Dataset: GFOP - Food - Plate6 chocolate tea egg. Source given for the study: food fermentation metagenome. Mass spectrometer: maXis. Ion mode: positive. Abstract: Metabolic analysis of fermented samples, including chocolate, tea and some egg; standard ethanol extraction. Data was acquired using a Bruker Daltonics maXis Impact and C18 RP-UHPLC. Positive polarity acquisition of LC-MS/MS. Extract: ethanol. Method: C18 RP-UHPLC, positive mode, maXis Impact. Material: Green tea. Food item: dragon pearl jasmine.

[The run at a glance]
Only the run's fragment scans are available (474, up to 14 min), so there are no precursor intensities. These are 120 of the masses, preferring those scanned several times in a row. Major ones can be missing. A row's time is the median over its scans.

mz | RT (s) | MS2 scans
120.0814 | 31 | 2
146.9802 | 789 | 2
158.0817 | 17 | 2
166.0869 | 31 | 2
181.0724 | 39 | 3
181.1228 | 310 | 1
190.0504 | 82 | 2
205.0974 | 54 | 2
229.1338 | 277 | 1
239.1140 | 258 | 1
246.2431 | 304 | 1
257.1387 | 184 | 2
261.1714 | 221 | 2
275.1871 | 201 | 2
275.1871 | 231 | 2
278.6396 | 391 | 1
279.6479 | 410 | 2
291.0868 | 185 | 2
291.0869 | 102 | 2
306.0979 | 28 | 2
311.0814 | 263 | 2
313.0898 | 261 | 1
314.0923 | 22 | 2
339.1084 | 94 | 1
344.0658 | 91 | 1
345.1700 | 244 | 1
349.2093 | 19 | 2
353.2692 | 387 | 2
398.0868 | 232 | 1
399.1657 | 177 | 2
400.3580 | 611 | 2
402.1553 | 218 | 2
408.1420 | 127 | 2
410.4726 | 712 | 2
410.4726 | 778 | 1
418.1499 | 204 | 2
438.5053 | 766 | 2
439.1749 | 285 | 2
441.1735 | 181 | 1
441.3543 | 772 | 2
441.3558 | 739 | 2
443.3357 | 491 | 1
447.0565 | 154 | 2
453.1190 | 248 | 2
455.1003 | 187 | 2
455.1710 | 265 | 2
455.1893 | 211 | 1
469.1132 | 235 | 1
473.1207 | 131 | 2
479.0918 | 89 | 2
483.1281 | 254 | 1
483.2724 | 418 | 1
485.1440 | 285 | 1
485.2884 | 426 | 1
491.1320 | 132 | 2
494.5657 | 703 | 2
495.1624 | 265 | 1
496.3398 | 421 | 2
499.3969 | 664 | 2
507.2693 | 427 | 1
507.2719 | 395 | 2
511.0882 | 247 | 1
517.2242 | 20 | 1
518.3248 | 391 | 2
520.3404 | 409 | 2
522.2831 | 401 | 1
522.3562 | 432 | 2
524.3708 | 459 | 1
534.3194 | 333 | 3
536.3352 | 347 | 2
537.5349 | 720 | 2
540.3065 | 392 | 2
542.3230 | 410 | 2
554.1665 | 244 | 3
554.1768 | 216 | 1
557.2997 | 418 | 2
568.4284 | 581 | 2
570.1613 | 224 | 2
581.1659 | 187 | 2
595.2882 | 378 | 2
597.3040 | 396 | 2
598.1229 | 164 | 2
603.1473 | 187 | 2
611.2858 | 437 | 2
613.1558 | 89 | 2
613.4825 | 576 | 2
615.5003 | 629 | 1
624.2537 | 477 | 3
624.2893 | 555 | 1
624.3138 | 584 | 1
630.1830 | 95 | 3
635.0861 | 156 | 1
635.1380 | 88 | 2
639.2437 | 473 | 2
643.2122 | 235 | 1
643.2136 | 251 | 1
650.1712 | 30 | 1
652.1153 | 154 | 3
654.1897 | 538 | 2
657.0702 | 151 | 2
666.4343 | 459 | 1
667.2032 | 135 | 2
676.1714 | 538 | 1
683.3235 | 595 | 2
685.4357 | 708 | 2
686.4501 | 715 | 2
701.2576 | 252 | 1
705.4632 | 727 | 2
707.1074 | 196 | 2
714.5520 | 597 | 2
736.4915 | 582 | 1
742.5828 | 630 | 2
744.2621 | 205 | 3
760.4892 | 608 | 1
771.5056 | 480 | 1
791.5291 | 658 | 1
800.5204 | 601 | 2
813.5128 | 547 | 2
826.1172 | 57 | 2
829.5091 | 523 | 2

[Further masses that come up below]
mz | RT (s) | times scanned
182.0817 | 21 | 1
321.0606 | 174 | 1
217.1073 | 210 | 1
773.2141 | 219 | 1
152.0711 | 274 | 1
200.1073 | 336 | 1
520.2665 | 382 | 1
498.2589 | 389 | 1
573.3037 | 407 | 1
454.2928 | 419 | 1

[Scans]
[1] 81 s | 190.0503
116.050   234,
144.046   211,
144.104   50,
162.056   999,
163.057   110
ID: Likely Kynurenic acid, O=C(O)c1cc(=O)c2ccccc2[nH]1 (C10H7NO3, [M+H]+). Likely class: Quinolines and derivatives.
Annotated peaks:
162.056 C9H8NO2+ loss of CO
144.046 C9H6NO+ loss of CH2O2
116.050 C8H6N+ loss of C2H2O3
Candidates for C10H7NO3 [M+H]+, with the chance of each:
Kynurenic acid, O=C(O)c1cc(=O)c2ccccc2[nH]1 0.80
8-hydroxy-2-quinolinecarboxylic acid, O=C(O)c1ccc2cccc(O)c2n1 0.05
not listed 0.15

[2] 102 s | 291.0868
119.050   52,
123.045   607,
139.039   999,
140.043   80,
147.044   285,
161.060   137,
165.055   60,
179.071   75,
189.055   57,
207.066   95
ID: [M+H]+ of epicatechin (C15H14O6); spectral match. c1(O)cc(O)c2c(c1)OC(c1ccc(O)c(O)c1)C(O)C2 Could also be 3`,4,4`,5,7-Pentahydroxyflavan (Oc1cc(O)c2c(c1)OC(c1ccc(O)c(O)c1)CC2O).
Annotated peaks:
207.066 C11H11O4+ loss of C4H4O2
189.055 C11H9O3+ loss of C4H6O3
179.071 C10H11O3+ loss of C5H4O3
165.055 C9H9O3+ loss of C6H6O3
161.060 C10H9O2+ loss of C5H6O4
147.044 C9H7O2+ loss of C6H8O4
139.039 C7H7O3+ loss of C8H8O3
123.045 C7H7O2+ loss of C8H8O4
119.050 C8H7O+ loss of C7H8O5

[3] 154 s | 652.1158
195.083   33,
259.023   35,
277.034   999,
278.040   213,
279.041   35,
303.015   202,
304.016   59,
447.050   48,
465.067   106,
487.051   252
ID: Corilagin, O=C(OC1OC2COC(=O)c3cc(O)c(O)c(O)c3-c3c(cc(O)c(O)c3O)C(=O)OC(C2O)C1O)c1cc(O)c(O)c(O)c1 or a close isomer (C27H22O18, [M+NH4]+).
Annotated peaks:
487.051 C22H15O13+ loss of C5H11NO5
465.067 C20H17O13+ loss of C7H9NO5
277.034 C13H9O7+
Candidates for C27H22O18 [M+NH4]+, with the chance of each:
Corilagin, O=C(OC1OC2COC(=O)c3cc(O)c(O)c(O)c3-c3c(cc(O)c(O)c3O)C(=O)OC(C2O)C1O)c1cc(O)c(O)c(O)c1 0.17
Strictinin, O=C(OC1OC2COC(=O)c3cc(O)c(O)c(O)c3-c3c(cc(O)c(O)c3O)C(=O)OC2C(O)C1O)c1cc(O)c(O)c(O)c1 0.07
sanguiin h4, O=C(OC1OC(CO)C(O)C2OC(=O)c3cc(O)c(O)c(O)c3-c3c(cc(O)c(O)c3O)C(=O)OC12)c1cc(O)c(O)c(O)c1 0.05
Hippomannin A, O=CC(OC(=O)c1cc(O)c(O)c(O)c1)C(O)C1OC(=O)c2cc(O)c(O)c(O)c2-c2c(cc(O)c(O)c2O)C(=O)OCC1O 0.05
O=C(OC(C(=O)CO)C1OC(=O)c2cc(O)c(O)c(O)c2-c2c(cc(O)c(O)c2O)C(=O)OCC1O)c1cc(O)c(O)c(O)c1 0.04
not listed 0.62

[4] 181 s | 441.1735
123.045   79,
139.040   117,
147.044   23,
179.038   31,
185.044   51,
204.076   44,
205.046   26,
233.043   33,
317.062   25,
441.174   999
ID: [M+Na]+ of C19H30O10; a weak lead is COc1cc(CCCO)ccc1OC(CO)COC1OC(CO)C(O)C(O)C1O or something close to it.
Annotated peaks:
441.174 C19H30NaO10+ precursor
233.043 C10H10NaO5+
204.076 C10H13NaO3+•
147.044 C9H7O2+
139.040 C7H7O3+
123.045 C7H7O2+
Candidates for C19H30O10 [M+Na]+, with the chance of each:
COc1cc(CCCO)ccc1OC(CO)COC1OC(CO)C(O)C(O)C1O 0.10
not listed 0.90

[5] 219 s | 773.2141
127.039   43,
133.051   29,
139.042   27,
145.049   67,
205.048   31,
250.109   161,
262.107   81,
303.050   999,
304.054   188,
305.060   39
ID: [M+H]+ of C33H40O21; a weak lead is Peruvianoside III, CC1OC(OCC2OC(Oc3c(-c4ccc(O)c(O)c4)oc4cc(O)cc(O)c4c3=O)C(OC3OC(CO)C(O)C(O)C3O)C(O)C2O)C(O)C(O)C1O or something close to it.
Annotated peaks:
303.050 C15H11O7+
145.049 C6H9O4+
127.039 C6H7O3+

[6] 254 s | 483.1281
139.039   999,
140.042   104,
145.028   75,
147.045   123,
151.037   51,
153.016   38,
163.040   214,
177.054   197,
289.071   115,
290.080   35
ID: [M+H]+ of C25H22O10; a weak lead is Epigallocatechin-3-O-ferulate, COc1cc(C=CC(=O)OC2Cc3c(O)cc(O)cc3OC2c2cc(O)c(O)c(O)c2)ccc1O or something close to it. Likely class: Flavonoids.
Annotated peaks:
289.071 C15H13O6+ loss of C10H10O4
163.040 C9H7O3+
147.045 C9H7O2+
145.028 C9H5O2+
139.039 C7H7O3+
Candidates for C25H22O10 [M+H]+, with the chance of each:
Epigallocatechin-3-O-ferulate, COc1cc(C=CC(=O)OC2Cc3c(O)cc(O)cc3OC2c2cc(O)c(O)c(O)c2)ccc1O 0.36
not listed 0.64

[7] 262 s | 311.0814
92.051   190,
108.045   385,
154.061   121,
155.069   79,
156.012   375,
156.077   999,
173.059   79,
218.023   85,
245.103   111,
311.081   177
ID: Likely Sulfadimethoxine, COc1cc(NS(=O)(=O)c2ccc(N)cc2)nc(OC)n1 (C12H14N4O4S, [M+H]+). Likely class: Benzene and substituted derivatives.
Annotated peaks:
311.081 C12H15N4O4S+ precursor
245.103 C12H13N4O2+ loss of H2O2S
218.023 C6H8N3O4S+ loss of C6H7N
156.077 C6H10N3O2+ loss of C6H5NO2S
156.012 C6H6NO2S+ loss of C6H9N3O2
154.061 C6H8N3O2+ loss of C6H7NO2S
108.045 C6H6NO+
92.051 C6H6N+
Candidates for C12H14N4O4S [M+H]+, with the chance of each:
Sulfadimethoxine, COc1cc(NS(=O)(=O)c2ccc(N)cc2)nc(OC)n1 0.79
sulphamoprine, COc1cc(OC)nc(NS(=O)(=O)c2ccc(N)cc2)n1 0.09
Sulfadoxine, COc1ncnc(NS(=O)(=O)c2ccc(N)cc2)c1OC 0.05
not listed 0.07

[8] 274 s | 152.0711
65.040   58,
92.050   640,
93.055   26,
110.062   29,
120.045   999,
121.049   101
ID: [M+H]+ of C8H9NO2; best candidate, uncertain: Methyl anthranilate, COC(=O)c1ccccc1N.
Annotated peaks:
120.045 C7H6NO+ loss of CH4O
92.050 C6H6N+ loss of C2H4O2
Candidates for C8H9NO2 [M+H]+, with the chance of each:
Methyl anthranilate, COC(=O)c1ccccc1N 0.51
not listed 0.49

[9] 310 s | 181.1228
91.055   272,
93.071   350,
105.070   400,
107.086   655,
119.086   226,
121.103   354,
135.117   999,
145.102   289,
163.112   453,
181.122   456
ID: Likely Dihydroactinidiolide, CC1(C)CCCC2(C)OC(=O)C=C12 (C11H16O2, [M+H]+). Likely class: Benzofurans.
Annotated peaks:
181.122 C11H17O2+ precursor
163.112 C11H15O+ loss of H2O
145.102 C11H13+ loss of 2 H2O
135.117 C10H15+ loss of CH2O2
119.086 C9H11+ loss of C2H6O2
107.086 C8H11+ loss of C3H6O2
105.070 C8H9+ loss of C3H8O2
91.055 C7H7+ loss of C4H10O2
Candidates for C11H16O2 [M+H]+, with the chance of each:
Dihydroactinidiolide, CC1(C)CCCC2(C)OC(=O)C=C12 0.80
not listed 0.20

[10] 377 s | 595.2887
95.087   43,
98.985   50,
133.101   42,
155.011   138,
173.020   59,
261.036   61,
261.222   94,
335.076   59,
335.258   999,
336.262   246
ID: Probably LPI 18:3, C27H47O12P, as [M+H]+.
Annotated peaks:
335.258 C21H35O3+
335.076 C9H20O11P+
261.222 C18H29O+
155.011 C3H8O5P+
133.101 C10H13+
98.985 H4O4P+
95.087 C7H11+

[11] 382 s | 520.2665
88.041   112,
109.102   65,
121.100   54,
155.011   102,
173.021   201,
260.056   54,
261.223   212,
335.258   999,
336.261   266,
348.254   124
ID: Probably LPS 18:3, C24H42NO9P, as [M+H]+.
Annotated peaks:
348.254 C21H34NO3+ loss of C3H9O6P
335.258 C21H35O3+ loss of C3H8NO6P
261.223 C18H29O+
260.056 C13H10NO5+
173.021 C3H10O6P+
155.011 C3H8O5P+
109.102 C8H13+

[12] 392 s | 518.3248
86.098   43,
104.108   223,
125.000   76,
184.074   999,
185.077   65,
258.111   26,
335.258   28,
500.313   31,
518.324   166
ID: Level 3: LPC 18:3 | C26H48NO7P | [M+H]+.
Annotated peaks:
518.324 C26H49NO7P+ precursor
184.074 C5H15NO4P+
125.000 C2H6O4P+
104.108 C5H14NO+
86.098 C5H12N+

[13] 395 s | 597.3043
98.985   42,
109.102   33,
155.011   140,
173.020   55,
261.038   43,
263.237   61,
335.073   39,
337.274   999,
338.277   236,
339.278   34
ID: Tentatively the lipid LPI 18:2 (C27H49O12P, [M+H]+).
Annotated peaks:
337.274 C21H37O3+
261.038 C6H14O9P+
155.011 C3H8O5P+

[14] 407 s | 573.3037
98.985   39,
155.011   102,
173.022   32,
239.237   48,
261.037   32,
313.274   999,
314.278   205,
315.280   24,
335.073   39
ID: Probably LPI 16:0, C25H49O12P, as [M+H]+.
Annotated peaks:
313.274 C19H37O3+
239.237 C16H31O+
155.011 C3H8O5P+

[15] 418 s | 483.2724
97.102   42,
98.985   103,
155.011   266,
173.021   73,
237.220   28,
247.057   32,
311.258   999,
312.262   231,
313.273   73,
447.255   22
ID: Tentatively the lipid LPG 16:1 (C22H43O9P, [M+H]+).
Annotated peaks:
313.273 C19H37O3+ loss of C3H7O6P
311.258 C19H35O3+ loss of C3H9O6P
173.021 C3H10O6P+
155.011 C3H8O5P+
98.985 H4O4P+
97.102 C7H13+

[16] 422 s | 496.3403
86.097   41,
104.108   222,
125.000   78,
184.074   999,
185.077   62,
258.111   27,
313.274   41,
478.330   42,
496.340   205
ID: Lipid: LPC 16:0 (C24H50NO7P, [M+H]+). The spectrum gives chain length, not branching or attachment site.
Annotated peaks:
496.340 C24H51NO7P+ precursor
478.330 C24H49NO6P+ loss of H2O
313.274 C19H37O3+ loss of C5H14NO4P
184.074 C5H15NO4P+
125.000 C2H6O4P+
104.108 C5H14NO+
86.097 C5H12N+

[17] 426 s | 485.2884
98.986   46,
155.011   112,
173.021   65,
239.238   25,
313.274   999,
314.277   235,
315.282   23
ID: [M+H]+ of LPG 16:0, C22H45O9P; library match, given at the level the spectrum supports. Branching and the place of the chain on the backbone are not determined.
Annotated peaks:
313.274 C19H37O3+ loss of C3H9O6P
239.238 C16H31O+
173.021 C3H10O6P+
155.011 C3H8O5P+

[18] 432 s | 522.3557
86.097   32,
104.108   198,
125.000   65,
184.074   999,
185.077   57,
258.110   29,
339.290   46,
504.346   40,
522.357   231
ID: Fragments are those of a lysophosphatidylcholine. Mass fits LPC 18:1, C26H52NO7P, as [M+H]+. The chain is known only by its carbons and double bonds.
Annotated peaks:
522.357 C26H53NO7P+ precursor
504.346 C26H51NO6P+ loss of H2O
339.290 C21H39O3+ loss of C5H14NO4P
184.074 C5H15NO4P+
125.000 C2H6O4P+
104.108 C5H14NO+

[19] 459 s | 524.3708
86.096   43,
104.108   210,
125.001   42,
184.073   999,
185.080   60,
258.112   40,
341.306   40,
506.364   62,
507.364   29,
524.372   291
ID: LPC 18:0, C26H54NO7P, [M+H]+; lysophosphatidylcholine by its class-specific fragments.
Annotated peaks:
524.372 C26H55NO7P+ precursor
506.364 C26H53NO6P+ loss of H2O
258.112 C8H21NO6P+
184.073 C5H15NO4P+
125.001 C2H6O4P+
104.108 C5H14NO+
86.096 C5H12N+

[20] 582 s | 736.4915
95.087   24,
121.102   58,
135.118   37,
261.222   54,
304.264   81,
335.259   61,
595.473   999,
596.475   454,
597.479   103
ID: phosphatidylethanolamine; PE 36:6; C41H70NO8P; [M+H]+. Only the total of carbons and double bonds is known.
Annotated peaks:
595.473 C39H63O4+ loss of C2H8NO4P
335.259 C21H35O3+
304.264 C20H34NO+
261.222 C18H29O+
121.102 C9H13+

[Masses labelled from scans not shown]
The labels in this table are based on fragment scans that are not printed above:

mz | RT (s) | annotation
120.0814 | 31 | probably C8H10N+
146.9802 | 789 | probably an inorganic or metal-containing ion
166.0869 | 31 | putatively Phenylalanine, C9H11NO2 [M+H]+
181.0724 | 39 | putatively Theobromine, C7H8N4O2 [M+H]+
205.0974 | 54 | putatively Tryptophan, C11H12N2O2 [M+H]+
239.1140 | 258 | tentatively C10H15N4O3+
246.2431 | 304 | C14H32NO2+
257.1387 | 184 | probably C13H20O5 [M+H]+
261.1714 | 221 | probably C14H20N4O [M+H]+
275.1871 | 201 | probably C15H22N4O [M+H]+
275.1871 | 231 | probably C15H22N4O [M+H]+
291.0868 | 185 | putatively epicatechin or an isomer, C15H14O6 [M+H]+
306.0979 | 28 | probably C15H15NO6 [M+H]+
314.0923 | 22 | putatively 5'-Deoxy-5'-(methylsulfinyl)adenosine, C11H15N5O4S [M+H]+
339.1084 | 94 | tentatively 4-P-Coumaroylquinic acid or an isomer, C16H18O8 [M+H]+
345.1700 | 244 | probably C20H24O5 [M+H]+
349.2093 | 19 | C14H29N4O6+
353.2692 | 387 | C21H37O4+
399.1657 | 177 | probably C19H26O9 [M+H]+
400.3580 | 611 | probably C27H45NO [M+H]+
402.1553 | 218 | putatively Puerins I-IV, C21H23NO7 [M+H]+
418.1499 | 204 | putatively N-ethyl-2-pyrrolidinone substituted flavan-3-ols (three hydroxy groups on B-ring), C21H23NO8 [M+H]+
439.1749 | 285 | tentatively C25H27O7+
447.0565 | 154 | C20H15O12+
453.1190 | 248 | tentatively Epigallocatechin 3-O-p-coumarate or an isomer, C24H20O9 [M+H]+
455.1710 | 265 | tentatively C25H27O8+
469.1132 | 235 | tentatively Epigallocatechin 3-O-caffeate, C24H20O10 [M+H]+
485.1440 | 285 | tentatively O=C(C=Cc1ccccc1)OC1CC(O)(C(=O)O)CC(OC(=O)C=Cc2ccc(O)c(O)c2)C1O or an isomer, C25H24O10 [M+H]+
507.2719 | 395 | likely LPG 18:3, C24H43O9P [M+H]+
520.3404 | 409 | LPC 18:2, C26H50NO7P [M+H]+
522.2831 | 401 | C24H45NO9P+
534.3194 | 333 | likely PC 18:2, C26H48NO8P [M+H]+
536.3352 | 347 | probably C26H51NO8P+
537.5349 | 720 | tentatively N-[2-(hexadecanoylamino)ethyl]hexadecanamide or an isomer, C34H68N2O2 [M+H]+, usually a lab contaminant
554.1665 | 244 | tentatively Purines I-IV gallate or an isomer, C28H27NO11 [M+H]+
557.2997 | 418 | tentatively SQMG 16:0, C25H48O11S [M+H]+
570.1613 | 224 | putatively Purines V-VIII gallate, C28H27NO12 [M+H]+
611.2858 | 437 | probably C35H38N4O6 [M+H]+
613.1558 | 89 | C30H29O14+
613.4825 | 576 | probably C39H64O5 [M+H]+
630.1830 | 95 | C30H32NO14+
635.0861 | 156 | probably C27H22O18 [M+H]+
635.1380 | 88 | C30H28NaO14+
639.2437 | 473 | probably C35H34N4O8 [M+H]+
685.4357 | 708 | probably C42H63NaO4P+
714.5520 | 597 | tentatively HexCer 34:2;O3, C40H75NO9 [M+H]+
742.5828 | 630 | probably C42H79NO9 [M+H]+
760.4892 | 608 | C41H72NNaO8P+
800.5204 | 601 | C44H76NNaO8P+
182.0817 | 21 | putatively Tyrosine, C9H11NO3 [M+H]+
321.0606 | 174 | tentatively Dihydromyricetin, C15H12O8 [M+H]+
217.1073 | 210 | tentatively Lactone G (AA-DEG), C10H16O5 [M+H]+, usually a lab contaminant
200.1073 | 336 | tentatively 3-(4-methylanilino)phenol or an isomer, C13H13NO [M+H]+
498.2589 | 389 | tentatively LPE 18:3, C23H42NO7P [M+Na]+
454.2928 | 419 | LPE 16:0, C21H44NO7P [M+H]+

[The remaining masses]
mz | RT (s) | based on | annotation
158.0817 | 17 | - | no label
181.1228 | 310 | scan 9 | likely Dihydroactinidiolide, C11H16O2 [M+H]+
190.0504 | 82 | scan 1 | likely Kynurenic acid, C10H7NO3 [M+H]+
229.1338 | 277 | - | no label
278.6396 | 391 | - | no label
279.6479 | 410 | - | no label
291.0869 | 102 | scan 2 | putatively epicatechin or an isomer, C15H14O6 [M+H]+
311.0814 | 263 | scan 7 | likely Sulfadimethoxine, C12H14N4O4S [M+H]+, often an added standard
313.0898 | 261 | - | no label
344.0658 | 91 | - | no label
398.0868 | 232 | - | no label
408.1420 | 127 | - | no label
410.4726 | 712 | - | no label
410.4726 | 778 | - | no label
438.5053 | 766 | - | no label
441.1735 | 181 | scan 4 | tentatively COc1cc(CCCO)ccc1OC(CO)COC1OC(CO)C(O)C(O)C1O or an isomer, C19H30O10 [M+Na]+
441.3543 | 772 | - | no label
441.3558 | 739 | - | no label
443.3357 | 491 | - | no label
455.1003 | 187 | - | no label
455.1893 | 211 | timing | probably [2M+Na]+ of the molecule that gives 217.1073 (tentatively Lactone G (AA-DEG)), usually a lab contaminant
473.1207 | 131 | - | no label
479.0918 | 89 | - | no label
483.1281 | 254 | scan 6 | tentatively Epigallocatechin-3-O-ferulate or an isomer, C25H22O10 [M+H]+
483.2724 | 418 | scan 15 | tentatively LPG 16:1, C22H43O9P [M+H]+
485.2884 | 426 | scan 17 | putatively LPG 16:0, C22H45O9P [M+H]+
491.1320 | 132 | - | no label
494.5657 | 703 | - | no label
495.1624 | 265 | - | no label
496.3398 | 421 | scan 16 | LPC 16:0, C24H50NO7P [M+H]+
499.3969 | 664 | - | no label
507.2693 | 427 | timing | probably [M+Na]+ of the molecule that gives 485.2884 (putatively LPG 16:0)
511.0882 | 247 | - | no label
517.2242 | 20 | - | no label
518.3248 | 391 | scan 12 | LPC 18:3, C26H48NO7P [M+H]+
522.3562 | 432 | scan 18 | LPC 18:1, C26H52NO7P [M+H]+
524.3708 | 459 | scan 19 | LPC 18:0, C26H54NO7P [M+H]+
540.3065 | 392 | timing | probably [M+Na]+ of the molecule that gives 518.3248 (LPC 18:3)
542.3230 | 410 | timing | probably [M+Na]+ of the molecule that gives 520.3404 (LPC 18:2)
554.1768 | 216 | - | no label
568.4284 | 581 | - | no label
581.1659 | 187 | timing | probably [2M+H]+ of the molecule that gives 291.0868 (putatively epicatechin or an isomer)
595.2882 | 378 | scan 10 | likely LPI 18:3, C27H47O12P [M+H]+
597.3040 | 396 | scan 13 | tentatively LPI 18:2, C27H49O12P [M+H]+
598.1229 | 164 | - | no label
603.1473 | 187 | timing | probably [2M+Na]+ of the molecule that gives 291.0868 (putatively epicatechin or an isomer)
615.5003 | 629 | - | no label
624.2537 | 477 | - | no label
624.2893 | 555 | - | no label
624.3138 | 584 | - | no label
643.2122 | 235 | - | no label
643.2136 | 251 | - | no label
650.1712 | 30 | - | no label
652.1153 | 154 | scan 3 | Corilagin or an isomer, C27H22O18 [M+NH4]+
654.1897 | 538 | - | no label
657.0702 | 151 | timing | probably [M+Na]+ of the molecule that gives 652.1153 (Corilagin or an isomer)
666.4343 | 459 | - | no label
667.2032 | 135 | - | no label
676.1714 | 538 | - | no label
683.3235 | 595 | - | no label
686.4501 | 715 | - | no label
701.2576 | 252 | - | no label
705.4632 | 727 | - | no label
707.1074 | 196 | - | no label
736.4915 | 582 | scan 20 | PE 36:6, C41H70NO8P [M+H]+
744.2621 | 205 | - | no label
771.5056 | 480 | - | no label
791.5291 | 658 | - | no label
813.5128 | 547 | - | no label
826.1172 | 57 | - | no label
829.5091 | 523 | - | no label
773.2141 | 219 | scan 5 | tentatively Peruvianoside III or an isomer, C33H40O21 [M+H]+
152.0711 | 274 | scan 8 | tentatively Methyl anthranilate, C8H9NO2 [M+H]+
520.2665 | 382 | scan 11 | likely LPS 18:3, C24H42NO9P [M+H]+
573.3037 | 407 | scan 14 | likely LPI 16:0, C25H49O12P [M+H]+

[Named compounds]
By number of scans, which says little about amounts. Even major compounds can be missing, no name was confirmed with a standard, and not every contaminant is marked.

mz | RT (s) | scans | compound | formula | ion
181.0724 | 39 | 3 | putatively Theobromine | C7H8N4O2 | [M+H]+
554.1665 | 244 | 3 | tentatively Purines I-IV gallate or an isomer | C28H27NO11 | [M+H]+
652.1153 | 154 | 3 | Corilagin or an isomer | C27H22O18 | [M+NH4]+
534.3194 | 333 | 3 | likely PC 18:2 | C26H48NO8P | [M+H]+
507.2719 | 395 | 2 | likely LPG 18:3 | C24H43O9P | [M+H]+
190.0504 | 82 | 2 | likely Kynurenic acid | C10H7NO3 | [M+H]+
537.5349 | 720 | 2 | tentatively N-[2-(hexadecanoylamino)ethyl]hexadecanamide or an isomer, usually a lab contaminant | C34H68N2O2 | [M+H]+
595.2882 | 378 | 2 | likely LPI 18:3 | C27H47O12P | [M+H]+
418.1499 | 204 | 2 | putatively N-ethyl-2-pyrrolidinone substituted flavan-3-ols (three hydroxy groups on B-ring) | C21H23NO8 | [M+H]+
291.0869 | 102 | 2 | putatively epicatechin or an isomer | C15H14O6 | [M+H]+
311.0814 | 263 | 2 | likely Sulfadimethoxine, often an added standard | C12H14N4O4S | [M+H]+
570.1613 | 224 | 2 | putatively Purines V-VIII gallate | C28H27NO12 | [M+H]+
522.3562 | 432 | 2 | LPC 18:1 | C26H52NO7P | [M+H]+
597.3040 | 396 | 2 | tentatively LPI 18:2 | C27H49O12P | [M+H]+
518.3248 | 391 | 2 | LPC 18:3 | C26H48NO7P | [M+H]+
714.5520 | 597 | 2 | tentatively HexCer 34:2;O3 | C40H75NO9 | [M+H]+
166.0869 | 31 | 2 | putatively Phenylalanine | C9H11NO2 | [M+H]+
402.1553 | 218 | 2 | putatively Puerins I-IV | C21H23NO7 | [M+H]+
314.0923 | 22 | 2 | putatively 5'-Deoxy-5'-(methylsulfinyl)adenosine | C11H15N5O4S | [M+H]+
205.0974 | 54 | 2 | putatively Tryptophan | C11H12N2O2 | [M+H]+
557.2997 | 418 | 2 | tentatively SQMG 16:0 | C25H48O11S | [M+H]+
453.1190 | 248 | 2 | tentatively Epigallocatechin 3-O-p-coumarate or an isomer | C24H20O9 | [M+H]+
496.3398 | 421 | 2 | LPC 16:0 | C24H50NO7P | [M+H]+
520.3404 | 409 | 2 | LPC 18:2 | C26H50NO7P | [M+H]+
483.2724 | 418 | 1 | tentatively LPG 16:1 | C22H43O9P | [M+H]+
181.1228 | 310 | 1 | likely Dihydroactinidiolide | C11H16O2 | [M+H]+
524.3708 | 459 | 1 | LPC 18:0 | C26H54NO7P | [M+H]+
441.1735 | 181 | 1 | tentatively COc1cc(CCCO)ccc1OC(CO)COC1OC(CO)C(O)C(O)C1O or an isomer | C19H30O10 | [M+Na]+
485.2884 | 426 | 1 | putatively LPG 16:0 | C22H45O9P | [M+H]+
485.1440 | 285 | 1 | tentatively O=C(C=Cc1ccccc1)OC1CC(O)(C(=O)O)CC(OC(=O)C=Cc2ccc(O)c(O)c2)C1O or an isomer | C25H24O10 | [M+H]+
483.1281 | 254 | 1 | tentatively Epigallocatechin-3-O-ferulate or an isomer | C25H22O10 | [M+H]+
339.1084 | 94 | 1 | tentatively 4-P-Coumaroylquinic acid or an isomer | C16H18O8 | [M+H]+
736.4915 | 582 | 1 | PE 36:6 | C41H70NO8P | [M+H]+
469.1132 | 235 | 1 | tentatively Epigallocatechin 3-O-caffeate | C24H20O10 | [M+H]+
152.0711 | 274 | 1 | tentatively Methyl anthranilate | C8H9NO2 | [M+H]+
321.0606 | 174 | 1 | tentatively Dihydromyricetin | C15H12O8 | [M+H]+
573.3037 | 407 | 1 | likely LPI 16:0 | C25H49O12P | [M+H]+
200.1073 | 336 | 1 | tentatively 3-(4-methylanilino)phenol or an isomer | C13H13NO | [M+H]+
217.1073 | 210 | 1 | tentatively Lactone G (AA-DEG), usually a lab contaminant | C10H16O5 | [M+H]+
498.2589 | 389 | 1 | tentatively LPE 18:3 | C23H42NO7P | [M+Na]+
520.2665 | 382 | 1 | likely LPS 18:3 | C24H42NO9P | [M+H]+
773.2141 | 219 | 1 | tentatively Peruvianoside III or an isomer | C33H40O21 | [M+H]+
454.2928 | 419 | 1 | LPE 16:0 | C21H44NO7P | [M+H]+
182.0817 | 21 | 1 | putatively Tyrosine | C9H11NO3 | [M+H]+